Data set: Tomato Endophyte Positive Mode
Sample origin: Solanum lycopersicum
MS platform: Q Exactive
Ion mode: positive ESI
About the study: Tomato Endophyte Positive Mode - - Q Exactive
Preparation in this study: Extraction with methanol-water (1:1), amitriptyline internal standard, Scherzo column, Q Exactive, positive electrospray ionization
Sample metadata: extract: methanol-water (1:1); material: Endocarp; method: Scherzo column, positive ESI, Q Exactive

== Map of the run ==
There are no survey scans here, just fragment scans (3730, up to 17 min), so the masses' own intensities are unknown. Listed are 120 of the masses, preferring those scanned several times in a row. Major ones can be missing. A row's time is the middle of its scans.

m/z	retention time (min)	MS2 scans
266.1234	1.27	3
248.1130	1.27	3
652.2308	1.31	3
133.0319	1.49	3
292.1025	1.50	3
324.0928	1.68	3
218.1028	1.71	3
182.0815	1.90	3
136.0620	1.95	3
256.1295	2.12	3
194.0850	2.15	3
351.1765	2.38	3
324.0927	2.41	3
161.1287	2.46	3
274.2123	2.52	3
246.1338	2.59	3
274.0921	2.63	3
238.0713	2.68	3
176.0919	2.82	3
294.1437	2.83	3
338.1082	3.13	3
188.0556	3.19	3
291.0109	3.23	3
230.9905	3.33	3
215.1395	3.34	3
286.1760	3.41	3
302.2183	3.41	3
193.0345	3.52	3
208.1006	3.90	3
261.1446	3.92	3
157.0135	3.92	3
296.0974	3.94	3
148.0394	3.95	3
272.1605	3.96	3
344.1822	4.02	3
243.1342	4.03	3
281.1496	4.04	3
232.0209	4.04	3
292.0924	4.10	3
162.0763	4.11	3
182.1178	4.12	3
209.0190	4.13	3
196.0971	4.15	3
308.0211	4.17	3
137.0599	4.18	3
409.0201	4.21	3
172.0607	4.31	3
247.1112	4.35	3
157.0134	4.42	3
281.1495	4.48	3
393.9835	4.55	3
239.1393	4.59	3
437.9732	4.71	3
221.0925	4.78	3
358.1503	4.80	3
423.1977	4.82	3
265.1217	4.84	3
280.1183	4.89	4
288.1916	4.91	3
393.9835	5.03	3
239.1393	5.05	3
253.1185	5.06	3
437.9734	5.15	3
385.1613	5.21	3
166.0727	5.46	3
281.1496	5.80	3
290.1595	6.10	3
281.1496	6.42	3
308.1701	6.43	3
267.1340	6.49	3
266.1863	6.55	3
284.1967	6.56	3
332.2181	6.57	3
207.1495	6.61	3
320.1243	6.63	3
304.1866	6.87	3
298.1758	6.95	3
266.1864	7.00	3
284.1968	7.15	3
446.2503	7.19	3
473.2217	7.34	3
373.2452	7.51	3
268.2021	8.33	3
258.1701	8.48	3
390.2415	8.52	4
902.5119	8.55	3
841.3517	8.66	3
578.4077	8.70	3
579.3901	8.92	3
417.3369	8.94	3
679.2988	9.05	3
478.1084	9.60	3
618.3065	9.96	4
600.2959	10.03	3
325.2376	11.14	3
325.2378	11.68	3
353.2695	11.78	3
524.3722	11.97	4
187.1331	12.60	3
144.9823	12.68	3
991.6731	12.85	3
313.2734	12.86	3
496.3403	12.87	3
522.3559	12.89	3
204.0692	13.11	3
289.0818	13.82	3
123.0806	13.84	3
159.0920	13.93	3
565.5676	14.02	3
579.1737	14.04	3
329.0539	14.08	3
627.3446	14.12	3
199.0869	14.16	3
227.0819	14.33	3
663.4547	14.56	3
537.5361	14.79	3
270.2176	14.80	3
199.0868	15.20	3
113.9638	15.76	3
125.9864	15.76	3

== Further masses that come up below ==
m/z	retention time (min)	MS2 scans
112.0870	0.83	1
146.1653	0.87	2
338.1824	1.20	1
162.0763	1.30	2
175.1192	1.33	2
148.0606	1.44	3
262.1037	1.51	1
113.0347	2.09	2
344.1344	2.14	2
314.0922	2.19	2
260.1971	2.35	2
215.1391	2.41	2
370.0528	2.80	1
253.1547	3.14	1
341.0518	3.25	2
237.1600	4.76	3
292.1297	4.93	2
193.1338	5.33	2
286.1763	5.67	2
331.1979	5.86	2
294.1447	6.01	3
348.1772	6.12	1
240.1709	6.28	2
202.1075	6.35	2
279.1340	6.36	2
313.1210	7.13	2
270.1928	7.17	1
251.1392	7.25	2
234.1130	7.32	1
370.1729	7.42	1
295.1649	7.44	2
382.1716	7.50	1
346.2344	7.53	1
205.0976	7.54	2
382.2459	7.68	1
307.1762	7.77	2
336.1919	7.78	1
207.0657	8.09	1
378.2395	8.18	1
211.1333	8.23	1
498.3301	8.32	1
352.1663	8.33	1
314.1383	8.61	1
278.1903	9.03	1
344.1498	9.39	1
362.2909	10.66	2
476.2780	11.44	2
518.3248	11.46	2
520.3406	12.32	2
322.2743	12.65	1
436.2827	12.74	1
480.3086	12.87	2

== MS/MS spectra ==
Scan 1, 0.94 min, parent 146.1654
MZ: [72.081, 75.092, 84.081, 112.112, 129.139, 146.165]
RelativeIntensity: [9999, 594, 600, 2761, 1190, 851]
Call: [M+H]+ of spermidine (C7H19N3); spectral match. NCCCCNCCCN.
Peak formulas, by exact mass:
146.165: C7H20N3+ precursor
129.139: C7H17N2+ (NH3 lost)
75.092: C3H11N2+ (C4H9N lost)
72.081: C4H10N+ (C3H10N2 lost)

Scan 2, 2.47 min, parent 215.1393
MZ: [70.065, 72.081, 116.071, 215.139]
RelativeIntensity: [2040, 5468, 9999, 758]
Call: [M+H]+ of Valylproline (C10H18N2O3); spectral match. C(=O)(C(N)C(C)C)N1CCCC1C(=O)O.
Peak formulas, by exact mass:
215.139: C10H19N2O3+ precursor
116.071: C5H10NO2+ (C5H9NO lost)
72.081: C4H10N+ valine immonium
70.065: C4H8N+ pyrrolinium (proline/pyrrolidine immonium)

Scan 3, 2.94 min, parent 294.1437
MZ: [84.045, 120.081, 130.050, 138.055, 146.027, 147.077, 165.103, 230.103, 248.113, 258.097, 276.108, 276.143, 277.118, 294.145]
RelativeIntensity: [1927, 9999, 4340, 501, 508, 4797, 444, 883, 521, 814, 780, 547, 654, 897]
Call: C14H19N3O4, [M+H]+: Phe-Gln or an isomer (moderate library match). NC(=O)CCC(NC(=O)C(N)Cc1ccccc1)C(=O)O.
Peak formulas, by exact mass:
294.145: C14H20N3O4+ precursor
277.118: C14H17N2O4+ (NH3 lost)
165.103: C9H13N2O+
147.077: C5H11N2O3+
138.055: C7H8NO2+
130.050: C5H8NO3+
120.081: C8H10N+
84.045: C4H6NO+

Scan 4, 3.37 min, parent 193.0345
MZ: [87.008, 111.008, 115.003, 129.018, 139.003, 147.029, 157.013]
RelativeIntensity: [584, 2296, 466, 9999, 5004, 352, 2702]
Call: Neutral formula C6H8O7 ([M+H]+); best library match Citric acid, SMILES O=C(O)CC(O)(CC(=O)O)C(=O)O.
Peak formulas, by exact mass:
157.013: C6H5O5+ (2 H2O lost)
147.029: C5H7O5+ (CH2O2 lost)
129.018: C5H5O4+ (CH2O2 + H2O lost)
115.003: C4H3O4+ (C2H6O3 lost)
111.008: C5H3O3+
87.008: C3H3O3+

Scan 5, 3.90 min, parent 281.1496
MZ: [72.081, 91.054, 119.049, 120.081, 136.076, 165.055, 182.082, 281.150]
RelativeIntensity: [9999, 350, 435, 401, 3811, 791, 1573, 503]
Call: C14H20N2O4, seen as [M+H]+. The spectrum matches Val-Tyr, CC(C)C(N)C(=O)NC(Cc1ccc(O)cc1)C(=O)O (MSI level 2).
Peak formulas, by exact mass:
281.150: C14H21N2O4+ precursor
182.082: C9H12NO3+ (C5H9NO lost)
165.055: C9H9O3+
136.076: C8H10NO+ tyrosine immonium
119.049: C8H7O+
91.054: C7H7+ benzyl/tropylium
72.081: C4H10N+ valine immonium

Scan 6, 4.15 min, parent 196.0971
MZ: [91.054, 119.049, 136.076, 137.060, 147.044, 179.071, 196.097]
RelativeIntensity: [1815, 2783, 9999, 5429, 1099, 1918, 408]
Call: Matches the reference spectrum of Tyrosine methyl ester. Formula C10H13NO3, ion [M+H]+, structure COC(=O)C(N)Cc1ccc(O)cc1.
Peak formulas, by exact mass:
196.097: C10H14NO3+ precursor
179.071: C10H11O3+ (NH3 lost)
147.044: C9H7O2+
137.060: C8H9O2+ (C2H5NO lost)
136.076: C8H10NO+ tyrosine immonium
119.049: C8H7O+ (C2H7NO2 lost)
91.054: C7H7+ benzyl/tropylium

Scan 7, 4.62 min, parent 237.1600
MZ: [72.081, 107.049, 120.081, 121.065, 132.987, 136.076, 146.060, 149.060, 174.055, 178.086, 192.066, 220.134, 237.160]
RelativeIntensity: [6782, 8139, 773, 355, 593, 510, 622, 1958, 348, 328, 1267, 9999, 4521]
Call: Likely N-(4-aminobutyl)-3-(4-hydroxyphenyl)propanimidic acid, NCCCCNC(=O)CCc1ccc(O)cc1 (C13H20N2O2, [M+H]+). (p = 0.75).
Peak formulas, by exact mass:
237.160: C13H21N2O2+ precursor
220.134: C13H18NO2+ (NH3 lost)
149.060: C9H9O2+ (C4H12N2 lost)
136.076: C8H10NO+
120.081: C8H10N+
107.049: C7H7O+ hydroxybenzyl
72.081: C4H10N+
Ranked candidates for C13H20N2O2 [M+H]+:
N-(4-aminobutyl)-3-(4-hydroxyphenyl)propanimidic acid, NCCCCNC(=O)CCc1ccc(O)cc1, p=0.75
other, p=0.25

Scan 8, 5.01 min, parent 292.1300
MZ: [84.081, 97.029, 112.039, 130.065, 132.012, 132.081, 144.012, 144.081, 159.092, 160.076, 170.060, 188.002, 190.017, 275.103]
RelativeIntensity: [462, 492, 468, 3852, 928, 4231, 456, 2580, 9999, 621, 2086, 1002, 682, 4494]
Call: Likely Trp-Ser, NC(Cc1c[nH]c2ccccc12)C(=O)NC(CO)C(=O)O or a close isomer (C14H17N3O4, [M+H]+). (p = 0.76). Likely class: Carboxylic acids and derivatives.
Peak formulas, by exact mass:
275.103: C14H15N2O4+ (NH3 lost)
170.060: C11H8NO+
160.076: C10H10NO+
159.092: C10H11N2+
144.081: C10H10N+
132.081: C9H10N+
130.065: C9H8N+
112.039: C5H6NO2+
97.029: C5H5O2+
84.081: C5H10N+

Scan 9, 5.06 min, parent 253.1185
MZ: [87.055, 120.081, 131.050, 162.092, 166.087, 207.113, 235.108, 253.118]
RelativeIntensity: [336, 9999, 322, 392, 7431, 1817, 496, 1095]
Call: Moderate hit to Ser-phe, NC(CO)C(=O)NC(Cc1ccccc1)C(=O)O; C12H16N2O4 as [M+H]+. The formula is firmer than the structure.
Peak formulas, by exact mass:
253.118: C12H17N2O4+ precursor
235.108: C12H15N2O3+ (H2O lost)
207.113: C11H15N2O2+ (CH2O2 lost)
166.087: C9H12NO2+ (C3H5NO2 lost)
162.092: C10H12NO+ (C2H5NO3 lost)
131.050: C9H7O+
120.081: C8H10N+
87.055: C3H7N2O+

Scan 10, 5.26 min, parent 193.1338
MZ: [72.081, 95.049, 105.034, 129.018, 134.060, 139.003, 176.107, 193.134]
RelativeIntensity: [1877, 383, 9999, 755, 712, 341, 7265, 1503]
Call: Likely Aminobutyl benzamide, NCCCCNC(=O)c1ccccc1 (C11H16N2O, [M+H]+). (p = 0.75).
Peak formulas, by exact mass:
193.134: C11H17N2O+ precursor
176.107: C11H14NO+ (NH3 lost)
134.060: C8H8NO+ (C3H9N lost)
105.034: C7H5O+ benzoyl
72.081: C4H10N+
Ranked candidates for C11H16N2O [M+H]+:
Aminobutyl benzamide, NCCCCNC(=O)c1ccccc1, p=0.75
other, p=0.25

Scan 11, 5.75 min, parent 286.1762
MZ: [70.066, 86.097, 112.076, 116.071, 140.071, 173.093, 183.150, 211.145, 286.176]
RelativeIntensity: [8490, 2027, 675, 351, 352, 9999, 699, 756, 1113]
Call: Tentatively Ile-Pro-Gly, CCC(C)C(N)C(=O)N1CCCC1C(=O)NCC(=O)O or a related isomer (C13H23N3O4, [M+H]+). (p = 0.51).
Peak formulas, by exact mass:
286.176: C13H24N3O4+ precursor
211.145: C11H19N2O2+ (C2H5NO2 lost)
183.150: C10H19N2O+
173.093: C7H13N2O3+
112.076: C6H10NO+
86.097: C5H12N+
70.066: C4H8N+

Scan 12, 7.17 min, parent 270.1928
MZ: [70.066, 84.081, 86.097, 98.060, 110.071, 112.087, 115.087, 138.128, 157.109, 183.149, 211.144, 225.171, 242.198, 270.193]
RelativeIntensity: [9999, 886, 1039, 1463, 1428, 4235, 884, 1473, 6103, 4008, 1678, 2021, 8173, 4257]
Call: Tentatively CCC(C)C(NC(=O)C(N)CCCN=C(N)N)C(=O)O or a related isomer (C12H25N5O3, [M+H-H2O]+). (p = 0.52).
Peak formulas, by exact mass:
270.193: C12H24N5O2+ precursor
242.198: C11H24N5O+ (CO lost)
225.171: C11H21N4O+ (CH3NO lost)
211.144: C11H19N2O2+ (CH5N3 lost)
183.149: C10H19N2O+ (C2H5N3O lost)
157.109: C6H13N4O+
138.128: C9H16N+
115.087: C5H11N2O+
112.087: C5H10N3+
110.071: C5H8N3+
98.060: C5H8NO+
86.097: C5H12N+
84.081: C5H10N+
70.066: C4H8N+

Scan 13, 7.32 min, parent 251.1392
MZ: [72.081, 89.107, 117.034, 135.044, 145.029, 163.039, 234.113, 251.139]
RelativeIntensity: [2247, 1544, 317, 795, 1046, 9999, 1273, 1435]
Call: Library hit: Caffeoyl putrescin; C13H18N2O3; [M+H]+; C(N)CCCNC(=O)C=Cc1ccc(O)c(O)c1.
Peak formulas, by exact mass:
251.139: C13H19N2O3+ precursor
234.113: C13H16NO3+ (NH3 lost)
163.039: C9H7O3+ caffeoyl acylium
135.044: C8H7O2+
117.034: C8H5O+
89.107: C4H13N2+
72.081: C4H10N+

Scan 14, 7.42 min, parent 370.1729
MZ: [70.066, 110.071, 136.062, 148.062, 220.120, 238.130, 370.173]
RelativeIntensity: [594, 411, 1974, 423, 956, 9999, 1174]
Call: Tentatively CC(C)(O)C(O)CNc1ncnc2c1ncn2C1OC(CO)C(O)C1O or a related isomer (C15H23N5O6, [M+H]+). (p = 0.52).
Peak formulas, by exact mass:
370.173: C15H24N5O6+ precursor
238.130: C10H16N5O2+
220.120: C10H14N5O+
148.062: C6H6N5+
136.062: C5H6N5+
110.071: C5H8N3+
70.066: C4H8N+
Ranked candidates for C15H23N5O6 [M+H]+:
CC(C)(O)C(O)CNc1ncnc2c1ncn2C1OC(CO)C(O)C1O, p=0.18
OCC(CO)CCNc1ncnc2c1ncn2C1OC(CO)C(O)C1O (in silico), p=0.07
CC(O)(CO)CCNc1ncnc2c1ncn2C1OC(CO)C(O)C1O (in silico), p=0.04
other, p=0.71

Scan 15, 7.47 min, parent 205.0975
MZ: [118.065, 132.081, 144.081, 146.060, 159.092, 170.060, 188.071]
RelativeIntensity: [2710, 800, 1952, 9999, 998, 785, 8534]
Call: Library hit: Tryptophan; C11H12N2O2; [M+H]+; NC(Cc1c[nH]c2ccccc12)C(=O)O. Ambiguous: O=C(O)CNCc1c[nH]c2ccccc12 fits too.
Peak formulas, by exact mass:
188.071: C11H10NO2+ (NH3 lost)
170.060: C11H8NO+ (H2O + NH3 lost)
159.092: C10H11N2+ (CH2O2 lost)
146.060: C9H8NO+ (C2H5NO lost)
144.081: C10H10N+ (CH3NO2 lost)
132.081: C9H10N+ (C2H3NO2 lost)
118.065: C8H8N+ (C3H5NO2 lost)

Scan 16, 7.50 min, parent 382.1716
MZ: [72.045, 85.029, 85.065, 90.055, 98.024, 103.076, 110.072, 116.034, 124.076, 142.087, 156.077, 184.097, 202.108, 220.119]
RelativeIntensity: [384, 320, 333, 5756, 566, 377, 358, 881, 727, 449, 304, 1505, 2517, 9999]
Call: Tentatively CC(C)(COC1OC(CO)C(O)C(O)C1O)C(O)C(=O)NCCC(=O)O or a related isomer (C15H27NO10, [M+H]+). (p = 0.68).
Peak formulas, by exact mass:
220.119: C9H18NO5+
202.108: C9H16NO4+
184.097: C9H14NO3+
142.087: C7H12NO2+
124.076: C7H10NO+
116.034: C4H6NO3+
98.024: C4H4NO2+
90.055: C3H8NO2+
Ranked candidates for C15H27NO10 [M+H]+:
CC(C)(COC1OC(CO)C(O)C(O)C1O)C(O)C(=O)NCCC(=O)O, p=0.23
other, p=0.77

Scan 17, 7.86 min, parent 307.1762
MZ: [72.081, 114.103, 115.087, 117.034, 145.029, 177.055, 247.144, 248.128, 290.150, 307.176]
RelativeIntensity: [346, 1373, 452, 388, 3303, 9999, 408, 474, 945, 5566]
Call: [M+H]+, C15H22N4O3, COc1cc(C=CC(=O)NCCCCN=C(N)N)ccc1O, Feruloyl agmatine [level 2].
Peak formulas, by exact mass:
307.176: C15H23N4O3+ precursor
177.055: C10H9O3+ feruloyl acylium
145.029: C9H5O2+
114.103: C5H12N3+
72.081: C4H10N+

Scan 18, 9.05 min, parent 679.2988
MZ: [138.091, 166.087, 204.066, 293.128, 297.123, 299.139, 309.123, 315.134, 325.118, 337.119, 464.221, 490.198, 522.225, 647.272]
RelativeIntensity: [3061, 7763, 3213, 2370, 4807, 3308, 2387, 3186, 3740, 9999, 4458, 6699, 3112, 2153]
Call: Tentatively Hv-NCC-1, COC(=O)C1C(=O)c2c([nH]c(Cc3[nH]c(C=O)c(C)c3CCO)c2C)C1c1[nH]c(CC2NC(=O)C(C(O)CO)=C2C)c(C)c1CCC(=O)O (C35H42N4O10, [M+H]+). (p = 0.58). Likely class: Tetrapyrroles and derivatives.
Peak formulas, by exact mass:
647.272: C34H39N4O9+ (CH4O lost)
522.225: C28H32N3O7+
490.198: C27H28N3O6+
337.119: C19H17N2O4+
325.118: C18H17N2O4+
315.134: C17H19N2O4+
309.123: C18H17N2O3+
299.139: C17H19N2O3+
297.123: C17H17N2O3+
293.128: C18H17N2O2+
204.066: C11H10NO3+
166.087: C9H12NO2+
138.091: C8H12NO+
Ranked candidates for C35H42N4O10 [M+H]+:
Hv-NCC-1, COC(=O)C1C(=O)c2c([nH]c(Cc3[nH]c(C=O)c(C)c3CCO)c2C)C1c1[nH]c(CC2NC(=O)C(C(O)CO)=C2C)c(C)c1CCC(=O)O, p=0.58
other, p=0.42

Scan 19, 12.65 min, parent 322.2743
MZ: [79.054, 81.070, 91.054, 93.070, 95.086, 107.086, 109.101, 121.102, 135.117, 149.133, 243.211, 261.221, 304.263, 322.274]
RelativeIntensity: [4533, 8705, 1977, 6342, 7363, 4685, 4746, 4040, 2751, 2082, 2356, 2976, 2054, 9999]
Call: Tentatively the lipid NAE 18:3 (C20H35NO2, [M+H]+). (p = 0.58).
Peak formulas, by exact mass:
322.274: C20H36NO2+ precursor
304.263: C20H34NO+ (H2O lost)
261.221: C18H29O+ (C2H7NO lost)
243.211: C18H27+
149.133: C11H17+
135.117: C10H15+
121.102: C9H13+
109.101: C8H13+
107.086: C8H11+
95.086: C7H11+
93.070: C7H9+
91.054: C7H7+
81.070: C6H9+
79.054: C6H7+

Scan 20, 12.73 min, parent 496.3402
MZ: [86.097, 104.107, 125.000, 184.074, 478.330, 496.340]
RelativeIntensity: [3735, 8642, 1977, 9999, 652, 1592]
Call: [M+H]+ of LPC 16:0, C24H50NO7P (rule-based lipid annotation).
Peak formulas, by exact mass:
496.340: C24H51NO7P+ precursor
478.330: C24H49NO6P+ (H2O lost)
184.074: C5H15NO4P+
125.000: C2H6O4P+
104.107: C5H14NO+
86.097: C5H12N+

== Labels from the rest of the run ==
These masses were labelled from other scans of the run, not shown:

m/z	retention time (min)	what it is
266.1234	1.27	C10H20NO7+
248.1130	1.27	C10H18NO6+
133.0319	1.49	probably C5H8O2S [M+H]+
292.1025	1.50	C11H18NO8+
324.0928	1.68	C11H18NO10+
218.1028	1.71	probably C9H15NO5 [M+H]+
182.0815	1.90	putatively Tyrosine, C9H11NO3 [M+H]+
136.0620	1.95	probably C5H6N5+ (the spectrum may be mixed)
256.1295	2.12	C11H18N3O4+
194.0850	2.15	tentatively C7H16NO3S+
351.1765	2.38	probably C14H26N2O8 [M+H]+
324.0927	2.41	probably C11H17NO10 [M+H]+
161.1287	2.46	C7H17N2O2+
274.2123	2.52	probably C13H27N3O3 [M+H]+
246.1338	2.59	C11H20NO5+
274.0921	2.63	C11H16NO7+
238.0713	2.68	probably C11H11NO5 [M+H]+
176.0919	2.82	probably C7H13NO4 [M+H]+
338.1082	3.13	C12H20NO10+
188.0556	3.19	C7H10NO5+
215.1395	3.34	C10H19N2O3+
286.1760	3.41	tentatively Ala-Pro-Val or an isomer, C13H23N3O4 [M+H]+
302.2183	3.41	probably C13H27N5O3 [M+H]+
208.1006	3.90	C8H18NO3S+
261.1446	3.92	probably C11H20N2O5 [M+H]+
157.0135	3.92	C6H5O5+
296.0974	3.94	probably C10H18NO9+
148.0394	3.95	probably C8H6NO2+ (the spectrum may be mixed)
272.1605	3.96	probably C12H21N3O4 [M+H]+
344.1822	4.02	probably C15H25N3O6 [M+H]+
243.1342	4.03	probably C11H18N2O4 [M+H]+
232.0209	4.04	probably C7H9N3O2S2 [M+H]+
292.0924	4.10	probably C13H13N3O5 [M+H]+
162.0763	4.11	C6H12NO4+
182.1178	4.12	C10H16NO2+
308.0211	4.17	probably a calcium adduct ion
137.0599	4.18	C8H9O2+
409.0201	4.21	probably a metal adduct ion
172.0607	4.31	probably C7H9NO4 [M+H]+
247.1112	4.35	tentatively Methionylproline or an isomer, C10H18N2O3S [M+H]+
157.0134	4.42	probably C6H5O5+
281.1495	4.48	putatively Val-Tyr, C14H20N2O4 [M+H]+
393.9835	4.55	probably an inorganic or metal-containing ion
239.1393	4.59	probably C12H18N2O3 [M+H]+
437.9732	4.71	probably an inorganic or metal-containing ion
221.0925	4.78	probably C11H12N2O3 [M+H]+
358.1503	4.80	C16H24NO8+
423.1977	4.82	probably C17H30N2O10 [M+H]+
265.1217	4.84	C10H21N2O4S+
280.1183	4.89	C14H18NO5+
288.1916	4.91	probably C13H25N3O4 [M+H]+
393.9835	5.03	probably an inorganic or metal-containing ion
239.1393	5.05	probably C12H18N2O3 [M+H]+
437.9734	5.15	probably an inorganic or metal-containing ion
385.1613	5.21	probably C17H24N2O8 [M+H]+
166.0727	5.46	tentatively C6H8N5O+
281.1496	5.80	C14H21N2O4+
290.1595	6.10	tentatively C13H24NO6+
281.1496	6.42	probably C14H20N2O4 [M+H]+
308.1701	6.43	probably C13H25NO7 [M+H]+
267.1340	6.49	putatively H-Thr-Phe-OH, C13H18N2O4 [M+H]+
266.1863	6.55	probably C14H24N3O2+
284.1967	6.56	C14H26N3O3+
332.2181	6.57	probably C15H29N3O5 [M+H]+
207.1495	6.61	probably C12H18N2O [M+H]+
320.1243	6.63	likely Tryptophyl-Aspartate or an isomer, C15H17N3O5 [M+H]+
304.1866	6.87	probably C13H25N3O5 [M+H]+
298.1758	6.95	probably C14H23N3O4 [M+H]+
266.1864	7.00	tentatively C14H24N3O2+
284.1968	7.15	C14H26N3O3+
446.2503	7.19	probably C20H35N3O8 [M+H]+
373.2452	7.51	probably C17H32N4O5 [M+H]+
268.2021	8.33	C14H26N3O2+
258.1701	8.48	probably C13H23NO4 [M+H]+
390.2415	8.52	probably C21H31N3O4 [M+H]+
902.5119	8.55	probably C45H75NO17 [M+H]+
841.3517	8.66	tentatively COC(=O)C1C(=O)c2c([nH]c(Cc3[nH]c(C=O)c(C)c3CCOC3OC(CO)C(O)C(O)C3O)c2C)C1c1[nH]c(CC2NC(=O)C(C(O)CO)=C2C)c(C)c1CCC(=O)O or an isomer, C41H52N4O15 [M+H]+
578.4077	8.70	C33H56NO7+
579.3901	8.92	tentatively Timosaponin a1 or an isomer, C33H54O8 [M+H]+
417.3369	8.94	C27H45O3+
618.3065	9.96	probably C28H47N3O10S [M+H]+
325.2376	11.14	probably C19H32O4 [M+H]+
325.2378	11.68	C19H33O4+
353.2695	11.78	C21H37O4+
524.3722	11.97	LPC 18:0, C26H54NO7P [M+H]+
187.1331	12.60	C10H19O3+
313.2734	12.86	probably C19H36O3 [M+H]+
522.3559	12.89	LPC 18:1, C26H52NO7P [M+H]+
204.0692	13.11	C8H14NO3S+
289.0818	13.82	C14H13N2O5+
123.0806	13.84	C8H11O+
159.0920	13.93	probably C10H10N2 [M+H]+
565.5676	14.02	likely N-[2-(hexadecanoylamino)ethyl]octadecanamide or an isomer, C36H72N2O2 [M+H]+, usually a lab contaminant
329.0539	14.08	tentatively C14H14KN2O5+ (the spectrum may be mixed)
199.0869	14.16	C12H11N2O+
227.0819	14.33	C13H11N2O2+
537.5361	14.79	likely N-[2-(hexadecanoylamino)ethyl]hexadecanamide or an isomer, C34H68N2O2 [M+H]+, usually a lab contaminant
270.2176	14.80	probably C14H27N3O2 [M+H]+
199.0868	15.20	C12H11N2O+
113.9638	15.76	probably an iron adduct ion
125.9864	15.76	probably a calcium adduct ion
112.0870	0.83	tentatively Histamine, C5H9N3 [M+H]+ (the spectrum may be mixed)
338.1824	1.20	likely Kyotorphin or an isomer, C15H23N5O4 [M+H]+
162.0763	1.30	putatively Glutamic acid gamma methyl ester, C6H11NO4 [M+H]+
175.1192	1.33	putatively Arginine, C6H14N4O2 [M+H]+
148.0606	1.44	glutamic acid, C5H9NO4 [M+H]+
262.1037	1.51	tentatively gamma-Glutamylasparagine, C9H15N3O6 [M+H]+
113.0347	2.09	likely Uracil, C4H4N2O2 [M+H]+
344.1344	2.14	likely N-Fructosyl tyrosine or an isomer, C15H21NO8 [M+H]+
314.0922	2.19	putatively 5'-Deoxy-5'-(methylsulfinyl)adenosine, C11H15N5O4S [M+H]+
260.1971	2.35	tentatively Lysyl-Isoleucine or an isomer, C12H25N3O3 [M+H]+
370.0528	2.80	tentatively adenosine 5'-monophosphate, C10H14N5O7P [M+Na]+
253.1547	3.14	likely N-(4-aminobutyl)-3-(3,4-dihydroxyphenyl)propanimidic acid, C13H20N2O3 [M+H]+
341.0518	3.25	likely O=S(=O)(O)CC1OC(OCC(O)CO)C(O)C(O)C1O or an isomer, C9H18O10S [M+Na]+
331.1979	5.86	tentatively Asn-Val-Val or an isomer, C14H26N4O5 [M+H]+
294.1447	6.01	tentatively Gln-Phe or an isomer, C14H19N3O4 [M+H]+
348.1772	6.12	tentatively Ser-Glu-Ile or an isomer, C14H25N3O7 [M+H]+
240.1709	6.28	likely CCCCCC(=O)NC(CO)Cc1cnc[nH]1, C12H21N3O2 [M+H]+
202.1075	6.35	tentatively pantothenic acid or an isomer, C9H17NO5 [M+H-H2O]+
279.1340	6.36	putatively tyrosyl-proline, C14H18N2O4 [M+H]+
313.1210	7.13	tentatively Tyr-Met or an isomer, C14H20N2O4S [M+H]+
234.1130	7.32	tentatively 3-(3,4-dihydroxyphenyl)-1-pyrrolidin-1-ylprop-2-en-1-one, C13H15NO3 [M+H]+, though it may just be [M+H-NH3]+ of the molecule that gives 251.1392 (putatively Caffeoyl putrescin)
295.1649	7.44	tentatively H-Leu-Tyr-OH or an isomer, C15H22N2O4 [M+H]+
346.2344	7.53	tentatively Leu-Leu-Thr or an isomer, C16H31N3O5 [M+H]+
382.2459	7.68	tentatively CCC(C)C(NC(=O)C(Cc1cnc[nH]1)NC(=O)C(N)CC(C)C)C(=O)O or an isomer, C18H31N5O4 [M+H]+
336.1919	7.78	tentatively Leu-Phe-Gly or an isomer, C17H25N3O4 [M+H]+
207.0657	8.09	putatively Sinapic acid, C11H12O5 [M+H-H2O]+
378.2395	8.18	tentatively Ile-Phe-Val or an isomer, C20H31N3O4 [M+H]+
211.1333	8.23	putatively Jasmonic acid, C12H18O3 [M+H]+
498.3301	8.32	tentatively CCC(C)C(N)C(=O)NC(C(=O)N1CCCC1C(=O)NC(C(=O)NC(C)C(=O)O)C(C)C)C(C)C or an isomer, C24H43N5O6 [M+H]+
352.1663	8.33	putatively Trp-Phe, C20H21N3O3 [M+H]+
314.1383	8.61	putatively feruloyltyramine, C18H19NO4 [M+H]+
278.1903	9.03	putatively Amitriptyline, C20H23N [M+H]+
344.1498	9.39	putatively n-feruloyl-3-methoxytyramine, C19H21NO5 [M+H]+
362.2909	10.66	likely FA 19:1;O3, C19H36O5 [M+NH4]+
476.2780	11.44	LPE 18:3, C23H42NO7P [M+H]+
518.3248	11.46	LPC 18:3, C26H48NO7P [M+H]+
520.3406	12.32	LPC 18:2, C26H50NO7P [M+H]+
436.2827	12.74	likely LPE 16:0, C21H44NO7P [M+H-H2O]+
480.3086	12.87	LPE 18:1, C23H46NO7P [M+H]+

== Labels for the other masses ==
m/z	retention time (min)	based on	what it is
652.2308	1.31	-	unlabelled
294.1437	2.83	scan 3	tentatively Phe-Gln or an isomer, C14H19N3O4 [M+H]+
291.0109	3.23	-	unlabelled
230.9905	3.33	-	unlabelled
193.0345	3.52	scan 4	putatively Citric acid, C6H8O7 [M+H]+
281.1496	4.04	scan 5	putatively Val-Tyr, C14H20N2O4 [M+H]+
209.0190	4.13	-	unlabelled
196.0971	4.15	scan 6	putatively Tyrosine methyl ester, C10H13NO3 [M+H]+
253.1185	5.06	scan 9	tentatively Ser-phe or an isomer, C12H16N2O4 [M+H]+
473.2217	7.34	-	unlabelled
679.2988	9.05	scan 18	tentatively Hv-NCC-1, C35H42N4O10 [M+H]+
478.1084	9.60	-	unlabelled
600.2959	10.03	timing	probably [M+H-H2O]+ of the molecule that gives 618.3065 (C28H47N3O10S)
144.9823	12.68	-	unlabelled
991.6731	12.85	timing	probably [2M+H]+ of the molecule that gives 496.3403 (LPC 16:0)
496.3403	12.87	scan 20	LPC 16:0, C24H50NO7P [M+H]+
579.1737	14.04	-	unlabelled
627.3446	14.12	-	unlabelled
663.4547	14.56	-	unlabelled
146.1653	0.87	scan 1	putatively spermidine, C7H19N3 [M+H]+
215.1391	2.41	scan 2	putatively Valylproline, C10H18N2O3 [M+H]+
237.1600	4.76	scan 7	likely N-(4-aminobutyl)-3-(4-hydroxyphenyl)propanimidic acid, C13H20N2O2 [M+H]+
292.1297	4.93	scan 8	likely Trp-Ser or an isomer, C14H17N3O4 [M+H]+
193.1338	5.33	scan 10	likely Aminobutyl benzamide, C11H16N2O [M+H]+
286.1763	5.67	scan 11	tentatively Ile-Pro-Gly or an isomer, C13H23N3O4 [M+H]+
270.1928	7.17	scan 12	tentatively CCC(C)C(NC(=O)C(N)CCCN=C(N)N)C(=O)O or an isomer, C12H25N5O3 [M+H-H2O]+
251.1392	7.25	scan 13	putatively Caffeoyl putrescin, C13H18N2O3 [M+H]+
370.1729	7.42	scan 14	tentatively CC(C)(O)C(O)CNc1ncnc2c1ncn2C1OC(CO)C(O)C1O or an isomer, C15H23N5O6 [M+H]+
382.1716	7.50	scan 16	tentatively CC(C)(COC1OC(CO)C(O)C(O)C1O)C(O)C(=O)NCCC(=O)O or an isomer, C15H27NO10 [M+H]+
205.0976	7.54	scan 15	putatively Tryptophan or an isomer, C11H12N2O2 [M+H]+
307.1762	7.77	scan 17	putatively Feruloyl agmatine, C15H22N4O3 [M+H]+
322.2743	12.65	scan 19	tentatively NAE 18:3, C20H35NO2 [M+H]+

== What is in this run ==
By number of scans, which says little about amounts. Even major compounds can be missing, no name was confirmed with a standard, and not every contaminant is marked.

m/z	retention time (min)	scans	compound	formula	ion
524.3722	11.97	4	LPC 18:0	C26H54NO7P	[M+H]+
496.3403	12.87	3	LPC 16:0	C24H50NO7P	[M+H]+
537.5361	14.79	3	likely N-[2-(hexadecanoylamino)ethyl]hexadecanamide or an isomer, usually a lab contaminant	C34H68N2O2	[M+H]+
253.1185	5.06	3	tentatively Ser-phe or an isomer	C12H16N2O4	[M+H]+
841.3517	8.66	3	tentatively COC(=O)C1C(=O)c2c([nH]c(Cc3[nH]c(C=O)c(C)c3CCOC3OC(CO)C(O)C(O)C3O)c2C)C1c1[nH]c(CC2NC(=O)C(C(O)CO)=C2C)c(C)c1CCC(=O)O or an isomer	C41H52N4O15	[M+H]+
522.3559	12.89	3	LPC 18:1	C26H52NO7P	[M+H]+
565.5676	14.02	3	likely N-[2-(hexadecanoylamino)ethyl]octadecanamide or an isomer, usually a lab contaminant	C36H72N2O2	[M+H]+
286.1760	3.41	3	tentatively Ala-Pro-Val or an isomer	C13H23N3O4	[M+H]+
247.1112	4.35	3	tentatively Methionylproline or an isomer	C10H18N2O3S	[M+H]+
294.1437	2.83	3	tentatively Phe-Gln or an isomer	C14H19N3O4	[M+H]+
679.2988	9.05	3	tentatively Hv-NCC-1	C35H42N4O10	[M+H]+
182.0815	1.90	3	putatively Tyrosine	C9H11NO3	[M+H]+
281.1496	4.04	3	putatively Val-Tyr	C14H20N2O4	[M+H]+
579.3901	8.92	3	tentatively Timosaponin a1 or an isomer	C33H54O8	[M+H]+
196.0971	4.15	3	putatively Tyrosine methyl ester	C10H13NO3	[M+H]+
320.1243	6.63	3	likely Tryptophyl-Aspartate or an isomer	C15H17N3O5	[M+H]+
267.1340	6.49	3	putatively H-Thr-Phe-OH	C13H18N2O4	[M+H]+
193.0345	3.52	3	putatively Citric acid	C6H8O7	[M+H]+
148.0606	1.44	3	glutamic acid	C5H9NO4	[M+H]+
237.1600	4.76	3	likely N-(4-aminobutyl)-3-(4-hydroxyphenyl)propanimidic acid	C13H20N2O2	[M+H]+
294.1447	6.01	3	tentatively Gln-Phe or an isomer	C14H19N3O4	[M+H]+
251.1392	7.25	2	putatively Caffeoyl putrescin	C13H18N2O3	[M+H]+
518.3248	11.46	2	LPC 18:3	C26H48NO7P	[M+H]+
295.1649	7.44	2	tentatively H-Leu-Tyr-OH or an isomer	C15H22N2O4	[M+H]+
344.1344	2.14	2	likely N-Fructosyl tyrosine or an isomer	C15H21NO8	[M+H]+
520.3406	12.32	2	LPC 18:2	C26H50NO7P	[M+H]+
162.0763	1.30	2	putatively Glutamic acid gamma methyl ester	C6H11NO4	[M+H]+
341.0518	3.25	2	likely O=S(=O)(O)CC1OC(OCC(O)CO)C(O)C(O)C1O or an isomer	C9H18O10S	[M+Na]+
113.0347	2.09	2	likely Uracil	C4H4N2O2	[M+H]+
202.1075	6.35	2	tentatively pantothenic acid or an isomer	C9H17NO5	[M+H-H2O]+
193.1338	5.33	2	likely Aminobutyl benzamide	C11H16N2O	[M+H]+
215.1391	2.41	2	putatively Valylproline	C10H18N2O3	[M+H]+
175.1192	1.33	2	putatively Arginine	C6H14N4O2	[M+H]+
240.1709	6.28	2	likely CCCCCC(=O)NC(CO)Cc1cnc[nH]1	C12H21N3O2	[M+H]+
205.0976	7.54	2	putatively Tryptophan or an isomer	C11H12N2O2	[M+H]+
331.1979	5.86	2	tentatively Asn-Val-Val or an isomer	C14H26N4O5	[M+H]+
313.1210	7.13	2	tentatively Tyr-Met or an isomer	C14H20N2O4S	[M+H]+
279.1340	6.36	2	putatively tyrosyl-proline	C14H18N2O4	[M+H]+
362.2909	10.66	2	likely FA 19:1;O3	C19H36O5	[M+NH4]+
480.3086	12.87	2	LPE 18:1	C23H46NO7P	[M+H]+
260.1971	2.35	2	tentatively Lysyl-Isoleucine or an isomer	C12H25N3O3	[M+H]+
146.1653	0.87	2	putatively spermidine	C7H19N3	[M+H]+
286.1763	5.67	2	tentatively Ile-Pro-Gly or an isomer	C13H23N3O4	[M+H]+
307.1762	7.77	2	putatively Feruloyl agmatine	C15H22N4O3	[M+H]+
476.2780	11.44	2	LPE 18:3	C23H42NO7P	[M+H]+
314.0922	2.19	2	putatively 5'-Deoxy-5'-(methylsulfinyl)adenosine	C11H15N5O4S	[M+H]+
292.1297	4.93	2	likely Trp-Ser or an isomer	C14H17N3O4	[M+H]+
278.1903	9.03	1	putatively Amitriptyline	C20H23N	[M+H]+
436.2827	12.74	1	likely LPE 16:0	C21H44NO7P	[M+H-H2O]+
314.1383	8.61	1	putatively feruloyltyramine	C18H19NO4	[M+H]+
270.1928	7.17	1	tentatively CCC(C)C(NC(=O)C(N)CCCN=C(N)N)C(=O)O or an isomer	C12H25N5O3	[M+H-H2O]+
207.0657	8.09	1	putatively Sinapic acid	C11H12O5	[M+H-H2O]+
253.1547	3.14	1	likely N-(4-aminobutyl)-3-(3,4-dihydroxyphenyl)propanimidic acid	C13H20N2O3	[M+H]+
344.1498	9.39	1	putatively n-feruloyl-3-methoxytyramine	C19H21NO5	[M+H]+
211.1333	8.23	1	putatively Jasmonic acid	C12H18O3	[M+H]+
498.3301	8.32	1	tentatively CCC(C)C(N)C(=O)NC(C(=O)N1CCCC1C(=O)NC(C(=O)NC(C)C(=O)O)C(C)C)C(C)C or an isomer	C24H43N5O6	[M+H]+
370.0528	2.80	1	tentatively adenosine 5'-monophosphate	C10H14N5O7P	[M+Na]+
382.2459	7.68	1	tentatively CCC(C)C(NC(=O)C(Cc1cnc[nH]1)NC(=O)C(N)CC(C)C)C(=O)O or an isomer	C18H31N5O4	[M+H]+
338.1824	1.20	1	likely Kyotorphin or an isomer	C15H23N5O4	[M+H]+
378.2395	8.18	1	tentatively Ile-Phe-Val or an isomer	C20H31N3O4	[M+H]+
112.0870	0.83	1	tentatively Histamine (the spectrum may be mixed)	C5H9N3	[M+H]+
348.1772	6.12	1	tentatively Ser-Glu-Ile or an isomer	C14H25N3O7	[M+H]+
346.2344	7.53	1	tentatively Leu-Leu-Thr or an isomer	C16H31N3O5	[M+H]+
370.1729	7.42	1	tentatively CC(C)(O)C(O)CNc1ncnc2c1ncn2C1OC(CO)C(O)C1O or an isomer	C15H23N5O6	[M+H]+
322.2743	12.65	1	tentatively NAE 18:3	C20H35NO2	[M+H]+
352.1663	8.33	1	putatively Trp-Phe	C20H21N3O3	[M+H]+
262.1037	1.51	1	tentatively gamma-Glutamylasparagine	C9H15N3O6	[M+H]+
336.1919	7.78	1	tentatively Leu-Phe-Gly or an isomer	C17H25N3O4	[M+H]+
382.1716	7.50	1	tentatively CC(C)(COC1OC(CO)C(O)C(O)C1O)C(O)C(=O)NCCC(=O)O or an isomer	C15H27NO10	[M+H]+